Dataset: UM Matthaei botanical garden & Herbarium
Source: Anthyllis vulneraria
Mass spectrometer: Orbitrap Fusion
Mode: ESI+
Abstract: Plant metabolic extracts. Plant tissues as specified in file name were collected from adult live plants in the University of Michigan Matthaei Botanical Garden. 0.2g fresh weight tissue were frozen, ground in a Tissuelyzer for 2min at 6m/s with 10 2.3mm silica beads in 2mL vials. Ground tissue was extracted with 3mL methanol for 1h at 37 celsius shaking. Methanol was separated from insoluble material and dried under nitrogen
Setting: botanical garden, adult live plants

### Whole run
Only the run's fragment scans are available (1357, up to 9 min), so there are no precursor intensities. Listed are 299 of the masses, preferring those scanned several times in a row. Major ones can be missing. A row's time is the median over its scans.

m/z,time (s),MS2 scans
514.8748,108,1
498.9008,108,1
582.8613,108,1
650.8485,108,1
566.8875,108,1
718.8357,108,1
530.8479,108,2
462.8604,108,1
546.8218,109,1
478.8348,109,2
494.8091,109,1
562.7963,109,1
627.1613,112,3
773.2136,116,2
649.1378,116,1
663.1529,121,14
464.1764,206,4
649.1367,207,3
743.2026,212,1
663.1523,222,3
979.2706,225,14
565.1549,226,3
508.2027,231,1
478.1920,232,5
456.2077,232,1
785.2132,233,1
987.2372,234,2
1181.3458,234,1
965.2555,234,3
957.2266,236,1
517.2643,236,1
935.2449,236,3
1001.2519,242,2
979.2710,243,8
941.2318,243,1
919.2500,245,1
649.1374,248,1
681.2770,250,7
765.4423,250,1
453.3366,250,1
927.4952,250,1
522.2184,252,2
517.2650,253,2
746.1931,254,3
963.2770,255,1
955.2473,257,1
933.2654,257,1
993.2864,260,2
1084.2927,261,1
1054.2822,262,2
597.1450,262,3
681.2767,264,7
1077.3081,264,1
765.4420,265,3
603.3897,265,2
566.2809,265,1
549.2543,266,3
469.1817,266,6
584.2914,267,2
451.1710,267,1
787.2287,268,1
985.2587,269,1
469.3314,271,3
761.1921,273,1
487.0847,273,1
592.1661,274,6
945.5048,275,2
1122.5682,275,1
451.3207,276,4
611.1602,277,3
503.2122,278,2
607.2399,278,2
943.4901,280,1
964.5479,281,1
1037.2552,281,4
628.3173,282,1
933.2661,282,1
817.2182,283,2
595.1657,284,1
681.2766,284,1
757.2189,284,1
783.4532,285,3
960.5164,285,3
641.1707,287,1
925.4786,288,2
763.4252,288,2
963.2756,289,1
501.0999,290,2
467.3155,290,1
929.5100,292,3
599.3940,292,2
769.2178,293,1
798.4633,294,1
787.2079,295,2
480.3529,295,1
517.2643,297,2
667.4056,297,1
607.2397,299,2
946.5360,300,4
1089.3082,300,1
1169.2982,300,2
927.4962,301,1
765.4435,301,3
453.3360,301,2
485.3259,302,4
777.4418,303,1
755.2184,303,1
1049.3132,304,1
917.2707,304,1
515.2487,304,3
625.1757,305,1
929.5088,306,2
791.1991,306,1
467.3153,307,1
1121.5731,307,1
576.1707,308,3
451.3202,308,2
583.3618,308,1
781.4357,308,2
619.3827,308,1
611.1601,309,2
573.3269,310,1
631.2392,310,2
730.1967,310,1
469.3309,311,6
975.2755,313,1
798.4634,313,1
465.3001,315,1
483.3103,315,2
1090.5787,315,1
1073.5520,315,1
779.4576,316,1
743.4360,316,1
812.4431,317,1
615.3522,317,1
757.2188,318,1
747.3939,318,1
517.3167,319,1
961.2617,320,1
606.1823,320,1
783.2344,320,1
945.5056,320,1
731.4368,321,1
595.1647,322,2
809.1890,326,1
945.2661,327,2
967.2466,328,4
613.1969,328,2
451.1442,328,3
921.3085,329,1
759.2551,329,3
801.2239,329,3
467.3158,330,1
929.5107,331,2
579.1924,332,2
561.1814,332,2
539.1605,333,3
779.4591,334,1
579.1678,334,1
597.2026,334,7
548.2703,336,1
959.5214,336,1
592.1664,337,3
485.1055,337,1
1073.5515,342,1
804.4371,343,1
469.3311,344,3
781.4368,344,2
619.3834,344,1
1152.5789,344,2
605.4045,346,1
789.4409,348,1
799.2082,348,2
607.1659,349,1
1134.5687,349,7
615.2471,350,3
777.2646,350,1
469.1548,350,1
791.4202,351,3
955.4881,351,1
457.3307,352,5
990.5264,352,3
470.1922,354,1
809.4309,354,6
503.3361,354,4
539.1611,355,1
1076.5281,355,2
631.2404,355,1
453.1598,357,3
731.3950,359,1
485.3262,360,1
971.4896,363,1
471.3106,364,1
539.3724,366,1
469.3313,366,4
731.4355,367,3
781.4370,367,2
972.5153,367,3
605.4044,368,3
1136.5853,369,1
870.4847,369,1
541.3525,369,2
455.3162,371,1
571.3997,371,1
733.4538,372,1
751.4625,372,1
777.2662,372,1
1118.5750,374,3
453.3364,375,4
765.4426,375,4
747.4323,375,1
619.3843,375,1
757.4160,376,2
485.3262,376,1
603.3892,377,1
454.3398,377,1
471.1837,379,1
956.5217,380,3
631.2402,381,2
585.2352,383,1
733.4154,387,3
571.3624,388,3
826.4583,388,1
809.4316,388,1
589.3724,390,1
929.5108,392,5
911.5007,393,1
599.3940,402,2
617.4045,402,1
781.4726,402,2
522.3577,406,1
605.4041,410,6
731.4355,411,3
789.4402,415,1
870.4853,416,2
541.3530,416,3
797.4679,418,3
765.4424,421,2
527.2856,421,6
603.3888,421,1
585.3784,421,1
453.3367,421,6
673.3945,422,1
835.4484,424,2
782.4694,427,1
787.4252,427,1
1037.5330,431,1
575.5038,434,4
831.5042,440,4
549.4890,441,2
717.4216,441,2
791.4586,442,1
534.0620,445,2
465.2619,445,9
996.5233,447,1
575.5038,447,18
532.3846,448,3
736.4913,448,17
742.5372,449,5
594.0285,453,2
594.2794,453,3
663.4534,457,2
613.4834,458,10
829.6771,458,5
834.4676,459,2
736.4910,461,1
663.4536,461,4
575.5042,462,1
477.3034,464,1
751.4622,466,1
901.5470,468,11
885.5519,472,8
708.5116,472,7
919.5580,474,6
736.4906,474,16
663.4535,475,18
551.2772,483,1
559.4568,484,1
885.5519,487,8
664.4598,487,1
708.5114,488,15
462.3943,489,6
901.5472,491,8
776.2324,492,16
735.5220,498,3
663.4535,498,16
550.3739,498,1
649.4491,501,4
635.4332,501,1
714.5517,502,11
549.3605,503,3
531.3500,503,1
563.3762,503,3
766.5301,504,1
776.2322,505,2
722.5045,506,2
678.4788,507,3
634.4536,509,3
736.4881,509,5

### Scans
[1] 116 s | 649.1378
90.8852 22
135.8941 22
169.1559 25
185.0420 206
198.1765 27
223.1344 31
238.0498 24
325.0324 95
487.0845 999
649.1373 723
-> Tentatively q-Gal-glu, O=c1c(OC2OC(CO)C(O)C(O)C2O)c(-c2ccc(O)c(O)c2)oc2cc(OC3OC(CO)C(O)C(O)C3O)cc(O)c12 or a related isomer (C27H30O17, [M+Na]+). Class: Flavonoids.
Fragment ions: 185.0420 C6H10NaO5+; 325.0324 C15H10NaO7+; 487.0845 C21H20NaO12+; 649.1373 C27H30NaO17+ (precursor)

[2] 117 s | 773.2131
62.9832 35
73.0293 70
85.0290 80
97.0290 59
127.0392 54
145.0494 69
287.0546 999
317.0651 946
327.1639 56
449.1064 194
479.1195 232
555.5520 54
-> [M+H]+ of C33H40O21: Kaempferol 3-sophoroside-7-glucoside, O=c1c(OC2OC(CO)C(O)C(O)C2OC2OC(CO)C(O)C(O)C2O)c(-c2ccc(O)cc2)oc2cc(OC3OC(CO)C(O)C(O)C3O)cc(O)c12, or an isomer much like it. Class: Flavonoids.
Fragment ions: 73.0293 C3H5O2+; 85.0290 C4H5O2+; 97.0290 C5H5O2+; 127.0392 C6H7O3+; 287.0546 C15H11O6+; 317.0651 C16H13O7+; 479.1195 C22H23O12+

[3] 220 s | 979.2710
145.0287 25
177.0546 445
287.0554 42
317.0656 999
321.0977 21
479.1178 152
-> Tentatively COc1cc(C=CC(=O)OCC2OC(OC3C(Oc4c(-c5ccc(O)c(OC)c5)oc5cc(OC6OC(CO)C(O)C(O)C6O)cc(O)c5c4=O)OC(CO)C(O)C3O)C(O)C(O)C2O)ccc1O or a related isomer (C44H50O25, [M+H]+).
Fragment ions: 177.0546 C10H9O3+; 287.0554 C15H11O6+; 317.0656 C16H13O7+; 479.1178 C22H23O12+
Ranked candidates: COc1cc(C=CC(=O)OCC2OC(OC3C(Oc4c(-c5ccc(O)c(OC)c5)oc5cc(OC6OC(CO)C(O)C(O)C6O)cc(O)c5c4=O)OC(CO)C(O)C3O)C(O)C(O)C2O)ccc1O as [M+H]+ 0.23; COc1cc(C=CC(=O)OCC2OC(Oc3cc4c(OC5OC(CO)C(O)C(O)C5O)cc(O)cc4[o+]c3-c3cc(O)c(O)c(OC)c3)C(OC3OC(CO)C(O)C(O)C3O)C(O)C2O)ccc1O as [M]+ (in silico) 0.04; not listed 0.73

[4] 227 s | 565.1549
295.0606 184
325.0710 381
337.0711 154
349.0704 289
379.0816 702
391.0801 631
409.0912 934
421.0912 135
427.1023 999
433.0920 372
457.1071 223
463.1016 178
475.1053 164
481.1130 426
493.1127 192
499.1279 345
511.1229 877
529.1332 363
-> [M+H]+, C26H28O14, O=c1cc(-c2ccc(O)cc2)oc2c(C3OC(CO)C(O)C(O)C3O)c(O)c(C3OCC(O)C(O)C3O)c(O)c12, Isoschaftoside [level 2] The spectrum does not separate it from Schaftoside (O=c1cc(-c2ccc(O)cc2)oc2c(C3OCC(O)C(O)C3O)c(O)c(C3OC(CO)C(O)C(O)C3O)c(O)c12).
Fragment ions: 295.0606 C17H11O5+; 325.0710 C18H13O6+; 337.0711 C19H13O6+; 421.0912 C23H17O8+; 427.1023 C22H19O9+; 433.0920 C24H17O8+; 463.1016 C25H19O9+; 475.1053 C26H19O9+; 481.1130 C25H21O10+; 493.1127 C26H21O10+; 511.1229 C26H23O11+; 529.1332 C26H25O12+

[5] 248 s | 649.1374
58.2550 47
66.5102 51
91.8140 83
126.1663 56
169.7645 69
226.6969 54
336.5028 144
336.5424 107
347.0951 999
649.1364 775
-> Tentatively myricetin-3-rutinoside, CC1OC(OCC2OC(Oc3c(-c4cc(O)c(O)c(O)c4)oc4cc(O)cc(O)c4c3=O)C(O)C(O)C2O)C(O)C(O)C1O or a related isomer (C27H30O17, [M+Na]+). This scan alone may not settle the call.
Fragment ions: 347.0951 C12H20NaO10+; 649.1364 C27H30NaO17+ (precursor)
Ranked candidates for C27H30O17 [M+Na]+: myricetin-3-rutinoside, CC1OC(OCC2OC(Oc3c(-c4cc(O)c(O)c(O)c4)oc4cc(O)cc(O)c4c3=O)C(O)C(O)C2O)C(O)C(O)C1O 0.23; CC1OC(OCC2OC(Oc3cc(O)c4c(=O)c(O)c(-c5cc(O)c(O)c(O)c5)oc4c3)C(O)C(O)C2O)C(O)C(O)C1O 0.10; myricetin-O-hexosyl-deoxyhexoside, CC1OC(OC2C(Oc3c(-c4cc(O)c(O)c(O)c4)oc4cc(O)cc(O)c4c3=O)OC(CO)C(O)C2O)C(O)C(O)C1O 0.07; CC1OC(Oc2c(-c3cc(O)c(O)c(O)c3)oc3cc(O)cc(O)c3c2=O)C(O)C(OC2OC(CO)C(O)C(O)C2O)C1O 0.05; myricetin 3-O-[beta-glucosyl-(1->2)-rhamnoside], CC1OC(Oc2c(-c3cc(O)c(O)c(O)c3)oc3cc(O)cc(O)c3c2=O)C(OC2OC(CO)C(O)C(O)C2O)C(O)C1O 0.04; not listed 0.51

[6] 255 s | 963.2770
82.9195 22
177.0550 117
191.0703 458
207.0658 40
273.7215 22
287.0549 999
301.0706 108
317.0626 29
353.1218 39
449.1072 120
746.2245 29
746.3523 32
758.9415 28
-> Tentatively COc1cc(C=CC(=O)OCC2OC(OC3C(Oc4c(-c5ccc(O)cc5)oc5cc(OC6OC(C)C(O)C(O)C6O)cc(O)c5c4=O)OC(CO)C(O)C3O)C(O)C(O)C2O)cc(OC)c1O or a related isomer (C44H50O24, [M+H]+).
Fragment ions: 177.0550 C10H9O3+; 191.0703 C11H11O3+; 207.0658 C11H11O4+; 287.0549 C15H11O6+; 301.0706 C16H13O6+; 449.1072 C21H21O11+
Ranked candidates for C44H50O24 [M+H]+: COc1cc(C=CC(=O)OCC2OC(OC3C(Oc4c(-c5ccc(O)cc5)oc5cc(OC6OC(C)C(O)C(O)C6O)cc(O)c5c4=O)OC(CO)C(O)C3O)C(O)C(O)C2O)cc(OC)c1O 0.25; COc1cc(C=CC(=O)OC2C(OC3C(Oc4c(-c5ccc(O)cc5)oc5cc(OC6OC(C)C(O)C(O)C6O)cc(O)c5c4=O)OC(CO)C(O)C3O)OC(CO)C(O)C2O)cc(OC)c1O 0.05; not listed 0.70

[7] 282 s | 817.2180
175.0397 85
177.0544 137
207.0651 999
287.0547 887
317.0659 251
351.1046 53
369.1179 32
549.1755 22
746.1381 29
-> Tentatively COc1cc(C=CC(=O)OCC2OC(Oc3cc(O)c4c(=O)c(OC5OC(CO)C(O)C(O)C5O)c(-c5ccc(O)cc5)oc4c3)C(O)C(O)C2O)cc(OC)c1O or a related isomer (C38H40O20, [M+H]+).
Fragment ions: 175.0397 C10H7O3+; 177.0544 C10H9O3+; 207.0651 C11H11O4+; 287.0547 C15H11O6+; 317.0659 C16H13O7+
Ranked candidates for C38H40O20 [M+H]+: COc1cc(C=CC(=O)OCC2OC(Oc3cc(O)c4c(=O)c(OC5OC(CO)C(O)C(O)C5O)c(-c5ccc(O)cc5)oc4c3)C(O)C(O)C2O)cc(OC)c1O 0.24; COc1cc(C=CC(=O)OCC2OC(Oc3ccc(-c4oc5cc(O)cc(O)c5c(=O)c4OC4OC(CO)C(O)C(O)C4O)cc3)C(O)C(O)C2O)cc(OC)c1O 0.13; COc1cc(C=CC(=O)OC2C(COC3OC(CO)C(O)C(O)C3O)OC(Oc3cc4c(O)cc(=O)cc-4oc3-c3ccc(O)c(O)c3)C(O)C2O)cc(OC)c1O 0.10; COc1cc(C=CC(=O)OCC2OC(Oc3c(-c4ccc(O)cc4)oc4cc(OC5OC(CO)C(O)C(O)C5O)cc(O)c4c3=O)C(O)C(O)C2O)cc(OC)c1O 0.09; COc1cc(C=CC(=O)OC2C(Oc3c(-c4ccc(OC5OC(CO)C(O)C(O)C5O)cc4)oc4cc(O)cc(O)c4c3=O)OC(CO)C(O)C2O)cc(OC)c1O 0.05; not listed 0.39

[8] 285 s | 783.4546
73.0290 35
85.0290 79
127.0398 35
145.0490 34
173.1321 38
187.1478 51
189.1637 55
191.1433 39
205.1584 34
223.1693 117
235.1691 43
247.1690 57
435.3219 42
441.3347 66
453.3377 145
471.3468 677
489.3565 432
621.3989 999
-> Tentatively 3-Ara-28-Glc-Bayogenin, CC1(C)CCC2(C(=O)OC3OC(CO)C(O)C(O)C3O)CCC3(C)C(=CCC4C5(C)CC(O)C(OC6OCC(O)C(O)C6O)C(C)(CO)C5CCC43C)C2C1 or a related isomer (C41H66O14, [M+H]+).
Fragment ions: 85.0290 C4H5O2+; 187.1478 C14H19+; 189.1637 C14H21+; 223.1693 C14H23O2+; 235.1691 C15H23O2+; 247.1690 C16H23O2+; 453.3377 C30H45O3+; 471.3468 C30H47O4+; 489.3565 C30H49O5+; 621.3989 C35H57O9+

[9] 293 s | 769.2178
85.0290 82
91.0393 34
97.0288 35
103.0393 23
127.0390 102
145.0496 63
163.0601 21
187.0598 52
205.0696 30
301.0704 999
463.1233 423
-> Tentatively Oxytroflavoside E, COc1cc(O)c2c(=O)c(OC3OC(COC(=O)CC(C)(O)CC(=O)O)C(O)C(O)C3O)c(-c3ccc(OC4OC(CO)C(O)C(O)C4O)cc3)oc2c1 or a related isomer (C34H40O20, [M+H]+).
Fragment ions: 85.0290 C4H5O2+; 127.0390 C6H7O3+; 187.0598 C8H11O5+; 301.0704 C16H13O6+; 463.1233 C22H23O11+
Ranked candidates for C34H40O20 [M+H]+: Oxytroflavoside E, COc1cc(O)c2c(=O)c(OC3OC(COC(=O)CC(C)(O)CC(=O)O)C(O)C(O)C3O)c(-c3ccc(OC4OC(CO)C(O)C(O)C4O)cc3)oc2c1 0.17; not listed 0.83

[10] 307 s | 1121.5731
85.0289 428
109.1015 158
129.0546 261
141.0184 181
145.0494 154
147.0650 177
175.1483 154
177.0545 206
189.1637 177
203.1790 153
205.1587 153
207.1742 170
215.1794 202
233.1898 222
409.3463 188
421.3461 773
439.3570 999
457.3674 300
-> Tentatively CC1OC(OC2C(OC3C(OC4CCC5(C)C(CCC6(C)C5CC=C5C7CC(C)(C)C(O)C(OC8OC(CO)C(O)C(O)C8O)C7(C)CCC56C)C4(C)CO)OC(C(=O)O)C(O)C3O)OC(CO)C(O)C2O)C(O)C(O)C1O or a related isomer (C54H88O24, [M+H]+). Class: Prenol lipids.
Fragment ions: 85.0289 C4H5O2+; 109.1015 C8H13+; 129.0546 C6H9O3+; 141.0184 C6H5O4+; 147.0650 C6H11O4+; 175.1483 C13H19+; 177.0545 C10H9O3+; 189.1637 C14H21+; 203.1790 C15H23+; 205.1587 C14H21O+; 207.1742 C14H23O+; 215.1794 C16H23+; 233.1898 C16H25O+; 409.3463 C29H45O+; 421.3461 C30H45O+; 439.3570 C30H47O2+; 457.3674 C30H49O3+

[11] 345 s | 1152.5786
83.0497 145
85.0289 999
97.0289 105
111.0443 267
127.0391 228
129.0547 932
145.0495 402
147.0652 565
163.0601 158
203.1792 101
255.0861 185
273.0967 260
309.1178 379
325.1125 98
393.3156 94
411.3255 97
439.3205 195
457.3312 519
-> Tentatively CC1OC(OC2C(CO)OC(OCC3OC(OC4C(OC(=O)C56CCC(C)(C)CC5C5=CCC7C8(C)CC(O)C(O)C(C)(C(=O)O)C8CCC7(C)C5(C)CC6)OC(CO)C(O)C4O)C(O)C(O)C3O)C(O)C2O)C(O)C(O)C1O or a related isomer (C54H86O25, [M+NH4]+).
Fragment ions: 83.0497 C5H7O+; 85.0289 C4H5O2+; 97.0289 C5H5O2+; 111.0443 C6H7O2+; 127.0391 C6H7O3+; 129.0547 C6H9O3+; 147.0652 C6H11O4+; 163.0601 C6H11O5+; 203.1792 C15H23+; 255.0861 C12H15O6+; 273.0967 C12H17O7+; 309.1178 C12H21O9+; 325.1125 C12H21O10+; 393.3156 C28H41O+; 411.3255 C28H43O2+; 439.3205 C29H43O3+; 457.3312 C29H45O4+

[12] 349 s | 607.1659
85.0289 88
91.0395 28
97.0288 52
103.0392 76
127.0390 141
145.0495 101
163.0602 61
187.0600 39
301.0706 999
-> Tentatively Oxytroflavoside D, COc1cc(O)c2c(=O)c(OC3OC(COC(=O)CC(C)(O)CC(=O)O)C(O)C(O)C3O)c(-c3ccc(O)cc3)oc2c1 or a related isomer (C28H30O15, [M+H]+).
Fragment ions: 85.0289 C4H5O2+; 97.0288 C5H5O2+; 103.0392 C4H7O3+; 127.0390 C6H7O3+; 163.0602 C6H11O5+; 301.0706 C16H13O6+

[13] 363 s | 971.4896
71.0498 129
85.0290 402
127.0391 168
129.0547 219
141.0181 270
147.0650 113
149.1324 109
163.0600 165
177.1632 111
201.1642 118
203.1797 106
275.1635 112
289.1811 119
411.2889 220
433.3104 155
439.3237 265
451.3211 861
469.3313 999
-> Tentatively CC1OC(OC2C(OC3C(OC4CCC5(C)C(CCC6(C)C5CC=C5C7CC(C)(C(=O)O)CC(=O)C7(C)CCC56C)C4(C)CO)OC(C(=O)O)C(O)C3O)OC(CO)C(O)C2O)C(O)C(O)C1O or a related isomer (C48H74O20, [M+H]+).
Fragment ions: 71.0498 C4H7O+; 85.0290 C4H5O2+; 127.0391 C6H7O3+; 129.0547 C6H9O3+; 141.0181 C6H5O4+; 147.0650 C6H11O4+; 149.1324 C11H17+; 163.0600 C6H11O5+; 177.1632 C13H21+; 201.1642 C15H21+; 203.1797 C15H23+; 275.1635 C17H23O3+; 289.1811 C18H25O3+; 411.2889 C27H39O3+; 433.3104 C30H41O2+; 439.3237 C29H43O3+; 451.3211 C30H43O3+; 469.3313 C30H45O4+

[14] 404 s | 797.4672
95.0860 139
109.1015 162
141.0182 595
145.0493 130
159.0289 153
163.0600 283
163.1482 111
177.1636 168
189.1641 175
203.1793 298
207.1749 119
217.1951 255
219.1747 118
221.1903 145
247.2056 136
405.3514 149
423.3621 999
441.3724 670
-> Tentatively Soyasaponin III, CC1(C)CC(O)C2(C)CCC3(C)C(=CCC4C5(C)CCC(OC6OC(C(=O)O)C(O)C(O)C6OC6OC(CO)C(O)C(O)C6O)C(C)(CO)C5CCC43C)C2C1 or a related isomer (C42H68O14, [M+H]+).
Fragment ions: 95.0860 C7H11+; 109.1015 C8H13+; 141.0182 C6H5O4+; 159.0289 C6H7O5+; 163.0600 C6H11O5+; 163.1482 C12H19+; 177.1636 C13H21+; 189.1641 C14H21+; 203.1793 C15H23+; 207.1749 C14H23O+; 217.1951 C16H25+; 219.1747 C15H23O+; 221.1903 C15H25O+; 247.2056 C17H27O+; 405.3514 C30H45+; 423.3621 C30H47O+; 441.3724 C30H49O2+
Ranked candidates for C42H68O14 [M+H]+: Soyasaponin III, CC1(C)CC(O)C2(C)CCC3(C)C(=CCC4C5(C)CCC(OC6OC(C(=O)O)C(O)C(O)C6OC6OC(CO)C(O)C(O)C6O)C(C)(CO)C5CCC43C)C2C1 0.29; not listed 0.71

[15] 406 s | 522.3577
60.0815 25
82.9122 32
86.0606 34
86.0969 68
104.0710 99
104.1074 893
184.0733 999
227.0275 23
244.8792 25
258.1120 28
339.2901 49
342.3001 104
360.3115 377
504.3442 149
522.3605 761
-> Level 3: LPC 18:1 | C26H52NO7P | [M+H]+.
Fragment ions: 86.0969 C5H12N+; 104.0710 C4H10NO2+; 104.1074 C5H14NO+; 184.0733 C5H15NO4P+; 339.2901 C21H39O3+; 342.3001 C20H40NO3+; 360.3115 C20H42NO4+; 504.3442 C26H51NO6P+; 522.3605 C26H53NO7P+ (precursor)

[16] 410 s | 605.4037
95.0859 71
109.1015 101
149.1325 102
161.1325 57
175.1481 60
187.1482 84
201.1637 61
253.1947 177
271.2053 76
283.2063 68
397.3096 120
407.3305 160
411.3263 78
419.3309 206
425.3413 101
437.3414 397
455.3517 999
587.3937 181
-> Tentatively CC1(C)CCC23COC4(C=CC5C6(C)CCC(OC7OCC(O)C(O)C7O)C(C)(CO)C6CCC5(C)C4(C)CC2O)C3C1 or a related isomer (C35H56O8, [M+H]+).
Fragment ions: 95.0859 C7H11+; 109.1015 C8H13+; 149.1325 C11H17+; 161.1325 C12H17+; 175.1481 C13H19+; 187.1482 C14H19+; 201.1637 C15H21+; 253.1947 C19H25+; 271.2053 C19H27O+; 283.2063 C20H27O+; 397.3096 C27H41O2+; 407.3305 C29H43O+; 411.3263 C28H43O2+; 425.3413 C29H45O2+; 437.3414 C30H45O2+; 455.3517 C30H47O3+; 587.3937 C35H55O7+
Ranked candidates for C35H56O8 [M+H]+: CC1(C)CCC23COC4(C=CC5C6(C)CCC(OC7OCC(O)C(O)C7O)C(C)(CO)C6CCC5(C)C4(C)CC2O)C3C1 0.20; not listed 0.80

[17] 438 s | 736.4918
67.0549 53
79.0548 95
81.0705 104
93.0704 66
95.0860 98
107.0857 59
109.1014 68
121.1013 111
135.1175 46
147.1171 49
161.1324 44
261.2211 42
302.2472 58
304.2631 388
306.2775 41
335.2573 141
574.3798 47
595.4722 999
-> PE 36:6, C41H70NO8P, [M+H]+; phosphatidylethanolamine by its class-specific fragments.
Fragment ions: 67.0549 C5H7+; 79.0548 C6H7+; 81.0705 C6H9+; 93.0704 C7H9+; 95.0860 C7H11+; 107.0857 C8H11+; 109.1014 C8H13+; 121.1013 C9H13+; 135.1175 C10H15+; 147.1171 C11H15+; 161.1324 C12H17+; 261.2211 C18H29O+; 302.2472 C20H32NO+; 304.2631 C20H34NO+; 335.2573 C21H35O3+

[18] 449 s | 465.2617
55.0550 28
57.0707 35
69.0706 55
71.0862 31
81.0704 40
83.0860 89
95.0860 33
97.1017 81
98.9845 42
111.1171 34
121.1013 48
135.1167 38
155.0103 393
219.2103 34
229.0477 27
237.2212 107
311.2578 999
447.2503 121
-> A weak lead: LPG 16:1, C22H43O9P, [M+H-H2O]+.
Fragment ions: 69.0706 C5H9+; 81.0704 C6H9+; 83.0860 C6H11+; 97.1017 C7H13+; 98.9845 H4O4P+; 121.1013 C9H13+; 155.0103 C3H8O5P+; 237.2212 C16H29O+; 311.2578 C19H35O3+; 447.2503 C22H40O7P+

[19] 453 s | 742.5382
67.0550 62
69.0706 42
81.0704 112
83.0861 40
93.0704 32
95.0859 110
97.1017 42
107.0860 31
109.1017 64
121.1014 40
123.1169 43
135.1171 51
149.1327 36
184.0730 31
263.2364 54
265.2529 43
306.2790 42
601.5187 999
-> Fragments are those of a phosphatidylethanolamine. Mass fits PE 36:3, C41H76NO8P, as [M+H]+. Sum composition; the individual chains are not resolved.
Fragment ions: 67.0550 C5H7+; 69.0706 C5H9+; 81.0704 C6H9+; 83.0861 C6H11+; 95.0859 C7H11+; 97.1017 C7H13+; 109.1017 C8H13+; 121.1014 C9H13+; 123.1169 C9H15+; 135.1171 C10H15+; 263.2364 C18H31O+; 265.2529 C18H33O+; 306.2790 C20H36NO+; 601.5187 C39H69O4+

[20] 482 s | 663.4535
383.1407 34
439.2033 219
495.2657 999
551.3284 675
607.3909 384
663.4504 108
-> Level 2: Tris(2,4-di-tert-butylphenyl)phosphate | C42H63O4P | [M+H]+ | c1cc(C(C)(C)C)cc(C(C)(C)C)c1OP(=O)(Oc1ccc(C(C)(C)C)cc1C(C)(C)C)Oc1ccc(C(C)(C)C)cc1C(C)(C)C.
Fragment ions: 383.1407 C22H24O4P+; 439.2033 C26H32O4P+; 495.2657 C30H40O4P+; 551.3284 C34H48O4P+; 607.3909 C38H56O4P+; 663.4504 C42H64O4P+ (precursor)

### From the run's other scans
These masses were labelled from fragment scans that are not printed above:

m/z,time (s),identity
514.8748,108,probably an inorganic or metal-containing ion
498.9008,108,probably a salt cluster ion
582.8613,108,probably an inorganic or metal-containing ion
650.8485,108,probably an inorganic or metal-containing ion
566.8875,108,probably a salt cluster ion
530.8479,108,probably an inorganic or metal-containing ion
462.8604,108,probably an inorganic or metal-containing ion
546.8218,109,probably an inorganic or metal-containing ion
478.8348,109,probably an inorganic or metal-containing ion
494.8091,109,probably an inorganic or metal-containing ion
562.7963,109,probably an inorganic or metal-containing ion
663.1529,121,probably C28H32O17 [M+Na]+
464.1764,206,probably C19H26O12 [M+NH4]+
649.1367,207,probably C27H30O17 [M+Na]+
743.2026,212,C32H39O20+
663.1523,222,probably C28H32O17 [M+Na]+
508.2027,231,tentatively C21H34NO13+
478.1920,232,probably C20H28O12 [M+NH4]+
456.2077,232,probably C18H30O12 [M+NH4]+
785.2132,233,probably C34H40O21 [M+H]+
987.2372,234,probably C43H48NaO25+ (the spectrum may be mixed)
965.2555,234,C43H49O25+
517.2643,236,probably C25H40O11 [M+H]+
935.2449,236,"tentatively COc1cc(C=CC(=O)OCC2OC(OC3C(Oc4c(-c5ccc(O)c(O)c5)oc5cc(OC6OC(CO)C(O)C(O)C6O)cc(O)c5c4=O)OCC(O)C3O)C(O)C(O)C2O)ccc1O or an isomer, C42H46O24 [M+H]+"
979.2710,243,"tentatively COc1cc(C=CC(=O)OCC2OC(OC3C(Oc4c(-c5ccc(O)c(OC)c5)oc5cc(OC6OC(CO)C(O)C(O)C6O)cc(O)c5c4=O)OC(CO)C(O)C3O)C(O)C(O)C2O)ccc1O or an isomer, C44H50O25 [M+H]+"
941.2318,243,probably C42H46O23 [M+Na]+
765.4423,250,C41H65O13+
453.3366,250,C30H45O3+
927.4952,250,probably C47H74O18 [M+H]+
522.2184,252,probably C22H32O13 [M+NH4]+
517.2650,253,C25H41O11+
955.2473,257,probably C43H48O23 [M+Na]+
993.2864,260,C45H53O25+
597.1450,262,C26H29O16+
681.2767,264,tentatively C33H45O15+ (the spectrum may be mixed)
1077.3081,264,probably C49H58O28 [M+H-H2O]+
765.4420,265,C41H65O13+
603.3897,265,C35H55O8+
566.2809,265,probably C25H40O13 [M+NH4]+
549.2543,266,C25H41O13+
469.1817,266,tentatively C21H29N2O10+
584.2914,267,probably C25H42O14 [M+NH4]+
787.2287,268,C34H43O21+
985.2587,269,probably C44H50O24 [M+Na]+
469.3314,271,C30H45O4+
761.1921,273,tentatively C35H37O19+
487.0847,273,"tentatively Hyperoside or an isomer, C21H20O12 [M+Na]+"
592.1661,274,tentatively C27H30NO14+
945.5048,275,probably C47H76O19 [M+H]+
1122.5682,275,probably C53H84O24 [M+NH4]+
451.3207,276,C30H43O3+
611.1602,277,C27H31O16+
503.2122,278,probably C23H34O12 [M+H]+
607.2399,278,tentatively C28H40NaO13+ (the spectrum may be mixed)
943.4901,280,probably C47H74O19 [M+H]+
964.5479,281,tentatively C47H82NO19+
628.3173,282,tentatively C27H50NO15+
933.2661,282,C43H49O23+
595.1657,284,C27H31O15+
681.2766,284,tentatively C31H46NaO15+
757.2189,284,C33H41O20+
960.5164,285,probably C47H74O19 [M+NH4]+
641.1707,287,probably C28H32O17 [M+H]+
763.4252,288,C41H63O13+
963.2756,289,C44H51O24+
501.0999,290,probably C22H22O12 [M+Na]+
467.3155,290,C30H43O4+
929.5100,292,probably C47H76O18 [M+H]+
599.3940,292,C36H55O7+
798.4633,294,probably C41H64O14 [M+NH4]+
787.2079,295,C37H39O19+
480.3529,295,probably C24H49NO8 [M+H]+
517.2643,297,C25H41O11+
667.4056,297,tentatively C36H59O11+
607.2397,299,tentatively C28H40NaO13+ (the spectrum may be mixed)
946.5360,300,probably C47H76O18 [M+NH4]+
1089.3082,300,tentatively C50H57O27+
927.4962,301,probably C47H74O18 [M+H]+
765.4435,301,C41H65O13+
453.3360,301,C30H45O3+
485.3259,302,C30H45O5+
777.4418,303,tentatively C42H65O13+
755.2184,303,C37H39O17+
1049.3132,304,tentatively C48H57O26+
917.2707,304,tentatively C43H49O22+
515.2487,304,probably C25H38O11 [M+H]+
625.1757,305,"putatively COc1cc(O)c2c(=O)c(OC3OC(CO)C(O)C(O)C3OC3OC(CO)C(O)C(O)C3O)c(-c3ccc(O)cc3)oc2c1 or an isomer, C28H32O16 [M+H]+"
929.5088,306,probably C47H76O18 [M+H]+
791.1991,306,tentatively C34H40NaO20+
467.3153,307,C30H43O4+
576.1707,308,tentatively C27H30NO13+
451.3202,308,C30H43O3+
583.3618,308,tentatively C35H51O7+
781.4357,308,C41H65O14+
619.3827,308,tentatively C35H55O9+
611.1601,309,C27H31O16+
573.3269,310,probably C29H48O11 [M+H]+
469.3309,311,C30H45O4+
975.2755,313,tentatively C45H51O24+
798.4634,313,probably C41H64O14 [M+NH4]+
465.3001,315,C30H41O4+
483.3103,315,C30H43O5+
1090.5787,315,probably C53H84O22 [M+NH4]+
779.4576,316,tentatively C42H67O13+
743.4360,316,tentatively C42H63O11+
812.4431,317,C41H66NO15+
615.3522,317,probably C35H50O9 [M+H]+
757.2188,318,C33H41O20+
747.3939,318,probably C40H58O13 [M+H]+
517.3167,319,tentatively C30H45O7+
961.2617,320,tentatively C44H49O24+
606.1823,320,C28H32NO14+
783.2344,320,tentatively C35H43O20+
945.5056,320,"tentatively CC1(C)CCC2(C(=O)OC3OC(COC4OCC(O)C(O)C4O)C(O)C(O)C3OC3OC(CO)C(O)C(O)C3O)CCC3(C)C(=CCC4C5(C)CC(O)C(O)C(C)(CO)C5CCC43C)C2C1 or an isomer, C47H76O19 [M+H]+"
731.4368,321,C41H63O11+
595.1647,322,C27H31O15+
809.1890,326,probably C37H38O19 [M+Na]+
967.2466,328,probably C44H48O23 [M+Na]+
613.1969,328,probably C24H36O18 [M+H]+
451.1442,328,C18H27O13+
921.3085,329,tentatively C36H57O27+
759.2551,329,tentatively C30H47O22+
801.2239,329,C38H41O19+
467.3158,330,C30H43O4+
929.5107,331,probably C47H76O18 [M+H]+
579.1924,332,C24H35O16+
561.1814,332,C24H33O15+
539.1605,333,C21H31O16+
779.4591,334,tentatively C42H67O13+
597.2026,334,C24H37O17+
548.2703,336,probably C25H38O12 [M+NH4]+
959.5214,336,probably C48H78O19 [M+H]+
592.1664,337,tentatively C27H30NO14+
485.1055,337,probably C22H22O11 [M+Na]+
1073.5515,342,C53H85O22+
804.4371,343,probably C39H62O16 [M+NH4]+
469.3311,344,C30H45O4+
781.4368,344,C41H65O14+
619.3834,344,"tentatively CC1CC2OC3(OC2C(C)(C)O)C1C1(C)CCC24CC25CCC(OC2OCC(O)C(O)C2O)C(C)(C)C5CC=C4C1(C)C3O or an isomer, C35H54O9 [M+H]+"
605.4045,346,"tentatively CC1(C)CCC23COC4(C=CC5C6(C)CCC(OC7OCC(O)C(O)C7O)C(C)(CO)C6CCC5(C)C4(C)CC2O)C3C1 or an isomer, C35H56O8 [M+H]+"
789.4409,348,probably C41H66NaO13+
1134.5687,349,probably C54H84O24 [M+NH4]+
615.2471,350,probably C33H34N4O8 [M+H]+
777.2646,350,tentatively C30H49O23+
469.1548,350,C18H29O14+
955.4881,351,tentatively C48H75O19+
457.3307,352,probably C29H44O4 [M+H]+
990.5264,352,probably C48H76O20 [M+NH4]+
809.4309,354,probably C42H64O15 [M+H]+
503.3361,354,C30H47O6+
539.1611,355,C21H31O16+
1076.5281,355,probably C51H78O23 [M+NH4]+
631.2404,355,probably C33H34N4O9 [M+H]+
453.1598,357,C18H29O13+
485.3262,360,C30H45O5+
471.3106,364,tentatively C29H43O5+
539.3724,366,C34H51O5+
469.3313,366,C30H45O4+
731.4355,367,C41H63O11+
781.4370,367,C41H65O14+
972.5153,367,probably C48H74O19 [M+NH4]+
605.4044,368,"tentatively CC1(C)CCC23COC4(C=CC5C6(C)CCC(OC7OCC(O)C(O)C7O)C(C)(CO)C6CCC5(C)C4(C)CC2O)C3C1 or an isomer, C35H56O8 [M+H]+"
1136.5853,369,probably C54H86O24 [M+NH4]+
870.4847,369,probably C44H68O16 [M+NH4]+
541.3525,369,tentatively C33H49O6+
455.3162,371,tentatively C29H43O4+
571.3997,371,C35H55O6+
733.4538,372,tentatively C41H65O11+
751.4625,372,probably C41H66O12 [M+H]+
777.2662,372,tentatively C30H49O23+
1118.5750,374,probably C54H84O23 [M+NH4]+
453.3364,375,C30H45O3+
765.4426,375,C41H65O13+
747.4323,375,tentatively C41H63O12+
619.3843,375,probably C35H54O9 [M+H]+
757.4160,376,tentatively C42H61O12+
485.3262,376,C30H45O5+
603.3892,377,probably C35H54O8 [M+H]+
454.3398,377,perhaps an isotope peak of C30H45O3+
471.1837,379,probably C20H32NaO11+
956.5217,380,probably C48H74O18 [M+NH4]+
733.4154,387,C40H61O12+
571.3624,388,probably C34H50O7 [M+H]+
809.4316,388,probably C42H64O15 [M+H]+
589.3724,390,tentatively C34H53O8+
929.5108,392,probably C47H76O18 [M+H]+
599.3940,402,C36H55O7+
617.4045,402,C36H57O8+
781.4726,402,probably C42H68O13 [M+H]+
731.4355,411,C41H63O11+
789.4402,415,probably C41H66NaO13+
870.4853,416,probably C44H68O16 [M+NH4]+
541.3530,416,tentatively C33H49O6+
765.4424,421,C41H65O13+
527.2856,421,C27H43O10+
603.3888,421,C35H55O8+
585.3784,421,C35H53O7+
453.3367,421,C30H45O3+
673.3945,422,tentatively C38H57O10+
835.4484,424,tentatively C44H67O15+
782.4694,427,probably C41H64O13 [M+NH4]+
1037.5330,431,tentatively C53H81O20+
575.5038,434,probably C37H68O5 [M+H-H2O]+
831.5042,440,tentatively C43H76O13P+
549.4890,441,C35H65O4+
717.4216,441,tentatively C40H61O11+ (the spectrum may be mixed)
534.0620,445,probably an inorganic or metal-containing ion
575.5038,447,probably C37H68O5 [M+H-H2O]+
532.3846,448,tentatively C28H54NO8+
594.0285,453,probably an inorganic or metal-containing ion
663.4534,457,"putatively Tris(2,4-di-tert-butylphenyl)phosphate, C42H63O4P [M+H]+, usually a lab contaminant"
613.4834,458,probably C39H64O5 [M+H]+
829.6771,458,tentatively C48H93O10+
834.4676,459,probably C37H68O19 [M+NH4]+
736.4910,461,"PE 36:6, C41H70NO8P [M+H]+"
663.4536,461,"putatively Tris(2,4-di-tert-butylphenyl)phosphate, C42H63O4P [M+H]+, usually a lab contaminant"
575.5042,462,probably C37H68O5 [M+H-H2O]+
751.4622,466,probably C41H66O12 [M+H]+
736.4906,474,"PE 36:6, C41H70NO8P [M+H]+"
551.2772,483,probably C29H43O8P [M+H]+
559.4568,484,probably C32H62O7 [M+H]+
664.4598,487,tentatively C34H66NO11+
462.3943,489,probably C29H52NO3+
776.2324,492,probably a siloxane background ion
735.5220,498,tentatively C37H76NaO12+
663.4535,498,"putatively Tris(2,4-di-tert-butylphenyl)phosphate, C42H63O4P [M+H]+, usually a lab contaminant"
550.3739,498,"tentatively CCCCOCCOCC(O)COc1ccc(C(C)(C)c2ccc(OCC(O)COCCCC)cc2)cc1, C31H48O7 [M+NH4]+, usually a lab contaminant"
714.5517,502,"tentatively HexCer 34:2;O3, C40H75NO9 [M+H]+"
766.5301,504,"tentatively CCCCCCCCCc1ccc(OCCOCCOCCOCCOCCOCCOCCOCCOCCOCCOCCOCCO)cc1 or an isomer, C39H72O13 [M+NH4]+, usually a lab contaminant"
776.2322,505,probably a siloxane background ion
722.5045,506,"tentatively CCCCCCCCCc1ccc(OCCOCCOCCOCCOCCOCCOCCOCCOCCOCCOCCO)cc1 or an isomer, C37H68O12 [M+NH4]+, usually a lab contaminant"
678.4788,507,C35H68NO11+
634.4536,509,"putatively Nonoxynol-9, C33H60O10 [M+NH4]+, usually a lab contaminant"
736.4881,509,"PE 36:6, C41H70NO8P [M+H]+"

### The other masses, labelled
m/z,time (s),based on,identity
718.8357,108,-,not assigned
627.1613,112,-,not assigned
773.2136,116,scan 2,"Kaempferol 3-sophoroside-7-glucoside or an isomer, C33H40O21 [M+H]+"
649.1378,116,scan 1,"tentatively q-Gal-glu or an isomer, C27H30O17 [M+Na]+"
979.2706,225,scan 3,"tentatively COc1cc(C=CC(=O)OCC2OC(OC3C(Oc4c(-c5ccc(O)c(OC)c5)oc5cc(OC6OC(CO)C(O)C(O)C6O)cc(O)c5c4=O)OC(CO)C(O)C3O)C(O)C(O)C2O)ccc1O or an isomer, C44H50O25 [M+H]+"
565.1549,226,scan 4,"putatively Isoschaftoside or an isomer, C26H28O14 [M+H]+"
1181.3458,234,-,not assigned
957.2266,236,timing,probably [M+Na]+ of the molecule that gives 935.2449 (C42H46O24)
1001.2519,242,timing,probably [M+Na]+ of the molecule that gives 979.2710 (C44H50O25)
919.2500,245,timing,probably [M+H]+ of the molecule that gives 941.2318 (C42H46O23)
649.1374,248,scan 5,"tentatively myricetin-3-rutinoside or an isomer, C27H30O17 [M+Na]+"
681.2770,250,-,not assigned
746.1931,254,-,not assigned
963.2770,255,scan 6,"tentatively COc1cc(C=CC(=O)OCC2OC(OC3C(Oc4c(-c5ccc(O)cc5)oc5cc(OC6OC(C)C(O)C(O)C6O)cc(O)c5c4=O)OC(CO)C(O)C3O)C(O)C(O)C2O)cc(OC)c1O or an isomer, C44H50O24 [M+H]+"
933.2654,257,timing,probably [M+H]+ of the molecule that gives 955.2473 (C43H48O23)
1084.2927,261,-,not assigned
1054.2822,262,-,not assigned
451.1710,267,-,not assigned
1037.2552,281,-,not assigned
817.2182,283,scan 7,"tentatively COc1cc(C=CC(=O)OCC2OC(Oc3cc(O)c4c(=O)c(OC5OC(CO)C(O)C(O)C5O)c(-c5ccc(O)cc5)oc4c3)C(O)C(O)C2O)cc(OC)c1O or an isomer, C38H40O20 [M+H]+"
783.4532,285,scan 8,"tentatively 3-Ara-28-Glc-Bayogenin or an isomer, C41H66O14 [M+H]+"
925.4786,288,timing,probably [M+H-H2O]+ of the molecule that gives 960.5164 (C47H74O19)
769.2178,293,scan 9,"tentatively Oxytroflavoside E or an isomer, C34H40O20 [M+H]+"
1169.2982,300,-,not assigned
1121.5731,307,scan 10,"tentatively CC1OC(OC2C(OC3C(OC4CCC5(C)C(CCC6(C)C5CC=C5C7CC(C)(C)C(O)C(OC8OC(CO)C(O)C(O)C8O)C7(C)CCC56C)C4(C)CO)OC(C(=O)O)C(O)C3O)OC(CO)C(O)C2O)C(O)C(O)C1O or an isomer, C54H88O24 [M+H]+"
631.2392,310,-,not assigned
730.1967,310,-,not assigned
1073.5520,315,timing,probably [M+H]+ of the molecule that gives 1090.5787 (C53H84O22)
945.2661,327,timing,probably [M+H]+ of the molecule that gives 967.2466 (C44H48O23)
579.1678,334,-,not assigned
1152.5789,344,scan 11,"tentatively CC1OC(OC2C(CO)OC(OCC3OC(OC4C(OC(=O)C56CCC(C)(C)CC5C5=CCC7C8(C)CC(O)C(O)C(C)(C(=O)O)C8CCC7(C)C5(C)CC6)OC(CO)C(O)C4O)C(O)C(O)C3O)C(O)C2O)C(O)C(O)C1O or an isomer, C54H86O25 [M+NH4]+"
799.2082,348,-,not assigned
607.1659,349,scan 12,"tentatively Oxytroflavoside D or an isomer, C28H30O15 [M+H]+"
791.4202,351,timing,probably [M+H-H2O]+ of the molecule that gives 809.4309 (C42H64O15)
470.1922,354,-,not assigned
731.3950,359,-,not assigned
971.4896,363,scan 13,"tentatively CC1OC(OC2C(OC3C(OC4CCC5(C)C(CCC6(C)C5CC=C5C7CC(C)(C(=O)O)CC(=O)C7(C)CCC56C)C4(C)CO)OC(C(=O)O)C(O)C3O)OC(CO)C(O)C2O)C(O)C(O)C1O or an isomer, C48H74O20 [M+H]+"
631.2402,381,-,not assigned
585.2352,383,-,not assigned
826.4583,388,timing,probably [M+NH4]+ of the molecule that gives 809.4316 (C42H64O15)
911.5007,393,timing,probably [M+H-H2O]+ of the molecule that gives 929.5108 (C47H76O18)
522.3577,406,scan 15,"LPC 18:1, C26H52NO7P [M+H]+"
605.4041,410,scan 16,"tentatively CC1(C)CCC23COC4(C=CC5C6(C)CCC(OC7OCC(O)C(O)C7O)C(C)(CO)C6CCC5(C)C4(C)CC2O)C3C1 or an isomer, C35H56O8 [M+H]+"
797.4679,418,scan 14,"tentatively Soyasaponin III or an isomer, C42H68O14 [M+H]+"
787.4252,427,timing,probably [M+Na]+ of the molecule that gives 782.4694 (C41H64O13)
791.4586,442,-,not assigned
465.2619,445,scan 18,"tentatively LPG 16:1, C22H43O9P [M+H-H2O]+"
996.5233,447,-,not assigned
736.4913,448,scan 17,"PE 36:6, C41H70NO8P [M+H]+"
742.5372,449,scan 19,"PE 36:3, C41H76NO8P [M+H]+"
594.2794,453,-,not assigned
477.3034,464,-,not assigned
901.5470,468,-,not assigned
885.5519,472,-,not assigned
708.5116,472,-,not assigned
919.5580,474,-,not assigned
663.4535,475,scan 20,"putatively Tris(2,4-di-tert-butylphenyl)phosphate, C42H63O4P [M+H]+, usually a lab contaminant"
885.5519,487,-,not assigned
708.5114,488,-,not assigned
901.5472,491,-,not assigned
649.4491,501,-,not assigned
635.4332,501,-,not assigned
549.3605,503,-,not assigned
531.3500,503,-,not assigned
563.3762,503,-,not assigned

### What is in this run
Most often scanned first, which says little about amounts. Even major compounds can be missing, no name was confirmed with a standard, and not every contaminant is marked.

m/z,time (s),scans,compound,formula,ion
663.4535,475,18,"putatively Tris(2,4-di-tert-butylphenyl)phosphate, usually a lab contaminant",C42H63O4P,[M+H]+
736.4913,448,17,PE 36:6,C41H70NO8P,[M+H]+
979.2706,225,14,tentatively COc1cc(C=CC(=O)OCC2OC(OC3C(Oc4c(-c5ccc(O)c(OC)c5)oc5cc(OC6OC(CO)C(O)C(O)C6O)cc(O)c5c4=O)OC(CO)C(O)C3O)C(O)C(O)C2O)ccc1O or an isomer,C44H50O25,[M+H]+
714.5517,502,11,tentatively HexCer 34:2;O3,C40H75NO9,[M+H]+
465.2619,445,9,tentatively LPG 16:1,C22H43O9P,[M+H-H2O]+
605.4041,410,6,tentatively CC1(C)CCC23COC4(C=CC5C6(C)CCC(OC7OCC(O)C(O)C7O)C(C)(CO)C6CCC5(C)C4(C)CC2O)C3C1 or an isomer,C35H56O8,[M+H]+
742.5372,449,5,PE 36:3,C41H76NO8P,[M+H]+
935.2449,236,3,tentatively COc1cc(C=CC(=O)OCC2OC(OC3C(Oc4c(-c5ccc(O)c(O)c5)oc5cc(OC6OC(CO)C(O)C(O)C6O)cc(O)c5c4=O)OCC(O)C3O)C(O)C(O)C2O)ccc1O or an isomer,C42H46O24,[M+H]+
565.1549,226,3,putatively Isoschaftoside or an isomer,C26H28O14,[M+H]+
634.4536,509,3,"putatively Nonoxynol-9, usually a lab contaminant",C33H60O10,[M+NH4]+
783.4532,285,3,tentatively 3-Ara-28-Glc-Bayogenin or an isomer,C41H66O14,[M+H]+
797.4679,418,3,tentatively Soyasaponin III or an isomer,C42H68O14,[M+H]+
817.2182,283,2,tentatively COc1cc(C=CC(=O)OCC2OC(Oc3cc(O)c4c(=O)c(OC5OC(CO)C(O)C(O)C5O)c(-c5ccc(O)cc5)oc4c3)C(O)C(O)C2O)cc(OC)c1O or an isomer,C38H40O20,[M+H]+
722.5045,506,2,"tentatively CCCCCCCCCc1ccc(OCCOCCOCCOCCOCCOCCOCCOCCOCCOCCOCCO)cc1 or an isomer, usually a lab contaminant",C37H68O12,[M+NH4]+
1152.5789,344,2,tentatively CC1OC(OC2C(CO)OC(OCC3OC(OC4C(OC(=O)C56CCC(C)(C)CC5C5=CCC7C8(C)CC(O)C(O)C(C)(C(=O)O)C8CCC7(C)C5(C)CC6)OC(CO)C(O)C4O)C(O)C(O)C3O)C(O)C2O)C(O)C(O)C1O or an isomer,C54H86O25,[M+NH4]+
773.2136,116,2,Kaempferol 3-sophoroside-7-glucoside or an isomer,C33H40O21,[M+H]+
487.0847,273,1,tentatively Hyperoside or an isomer,C21H20O12,[M+Na]+
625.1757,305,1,putatively COc1cc(O)c2c(=O)c(OC3OC(CO)C(O)C(O)C3OC3OC(CO)C(O)C(O)C3O)c(-c3ccc(O)cc3)oc2c1 or an isomer,C28H32O16,[M+H]+
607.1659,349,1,tentatively Oxytroflavoside D or an isomer,C28H30O15,[M+H]+
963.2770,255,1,tentatively COc1cc(C=CC(=O)OCC2OC(OC3C(Oc4c(-c5ccc(O)cc5)oc5cc(OC6OC(C)C(O)C(O)C6O)cc(O)c5c4=O)OC(CO)C(O)C3O)C(O)C(O)C2O)cc(OC)c1O or an isomer,C44H50O24,[M+H]+
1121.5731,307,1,tentatively CC1OC(OC2C(OC3C(OC4CCC5(C)C(CCC6(C)C5CC=C5C7CC(C)(C)C(O)C(OC8OC(CO)C(O)C(O)C8O)C7(C)CCC56C)C4(C)CO)OC(C(=O)O)C(O)C3O)OC(CO)C(O)C2O)C(O)C(O)C1O or an isomer,C54H88O24,[M+H]+
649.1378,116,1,tentatively q-Gal-glu or an isomer,C27H30O17,[M+Na]+
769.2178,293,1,tentatively Oxytroflavoside E or an isomer,C34H40O20,[M+H]+
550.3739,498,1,"tentatively CCCCOCCOCC(O)COc1ccc(C(C)(C)c2ccc(OCC(O)COCCCC)cc2)cc1, usually a lab contaminant",C31H48O7,[M+NH4]+
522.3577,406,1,LPC 18:1,C26H52NO7P,[M+H]+
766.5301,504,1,"tentatively CCCCCCCCCc1ccc(OCCOCCOCCOCCOCCOCCOCCOCCOCCOCCOCCOCCO)cc1 or an isomer, usually a lab contaminant",C39H72O13,[M+NH4]+
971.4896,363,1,tentatively CC1OC(OC2C(OC3C(OC4CCC5(C)C(CCC6(C)C5CC=C5C7CC(C)(C(=O)O)CC(=O)C7(C)CCC56C)C4(C)CO)OC(C(=O)O)C(O)C3O)OC(CO)C(O)C2O)C(O)C(O)C1O or an isomer,C48H74O20,[M+H]+
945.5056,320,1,tentatively CC1(C)CCC2(C(=O)OC3OC(COC4OCC(O)C(O)C4O)C(O)C(O)C3OC3OC(CO)C(O)C(O)C3O)CCC3(C)C(=CCC4C5(C)CC(O)C(O)C(C)(CO)C5CCC43C)C2C1 or an isomer,C47H76O19,[M+H]+
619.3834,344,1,tentatively CC1CC2OC3(OC2C(C)(C)O)C1C1(C)CCC24CC25CCC(OC2OCC(O)C(O)C2O)C(C)(C)C5CC=C4C1(C)C3O or an isomer,C35H54O9,[M+H]+
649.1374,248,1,tentatively myricetin-3-rutinoside or an isomer,C27H30O17,[M+Na]+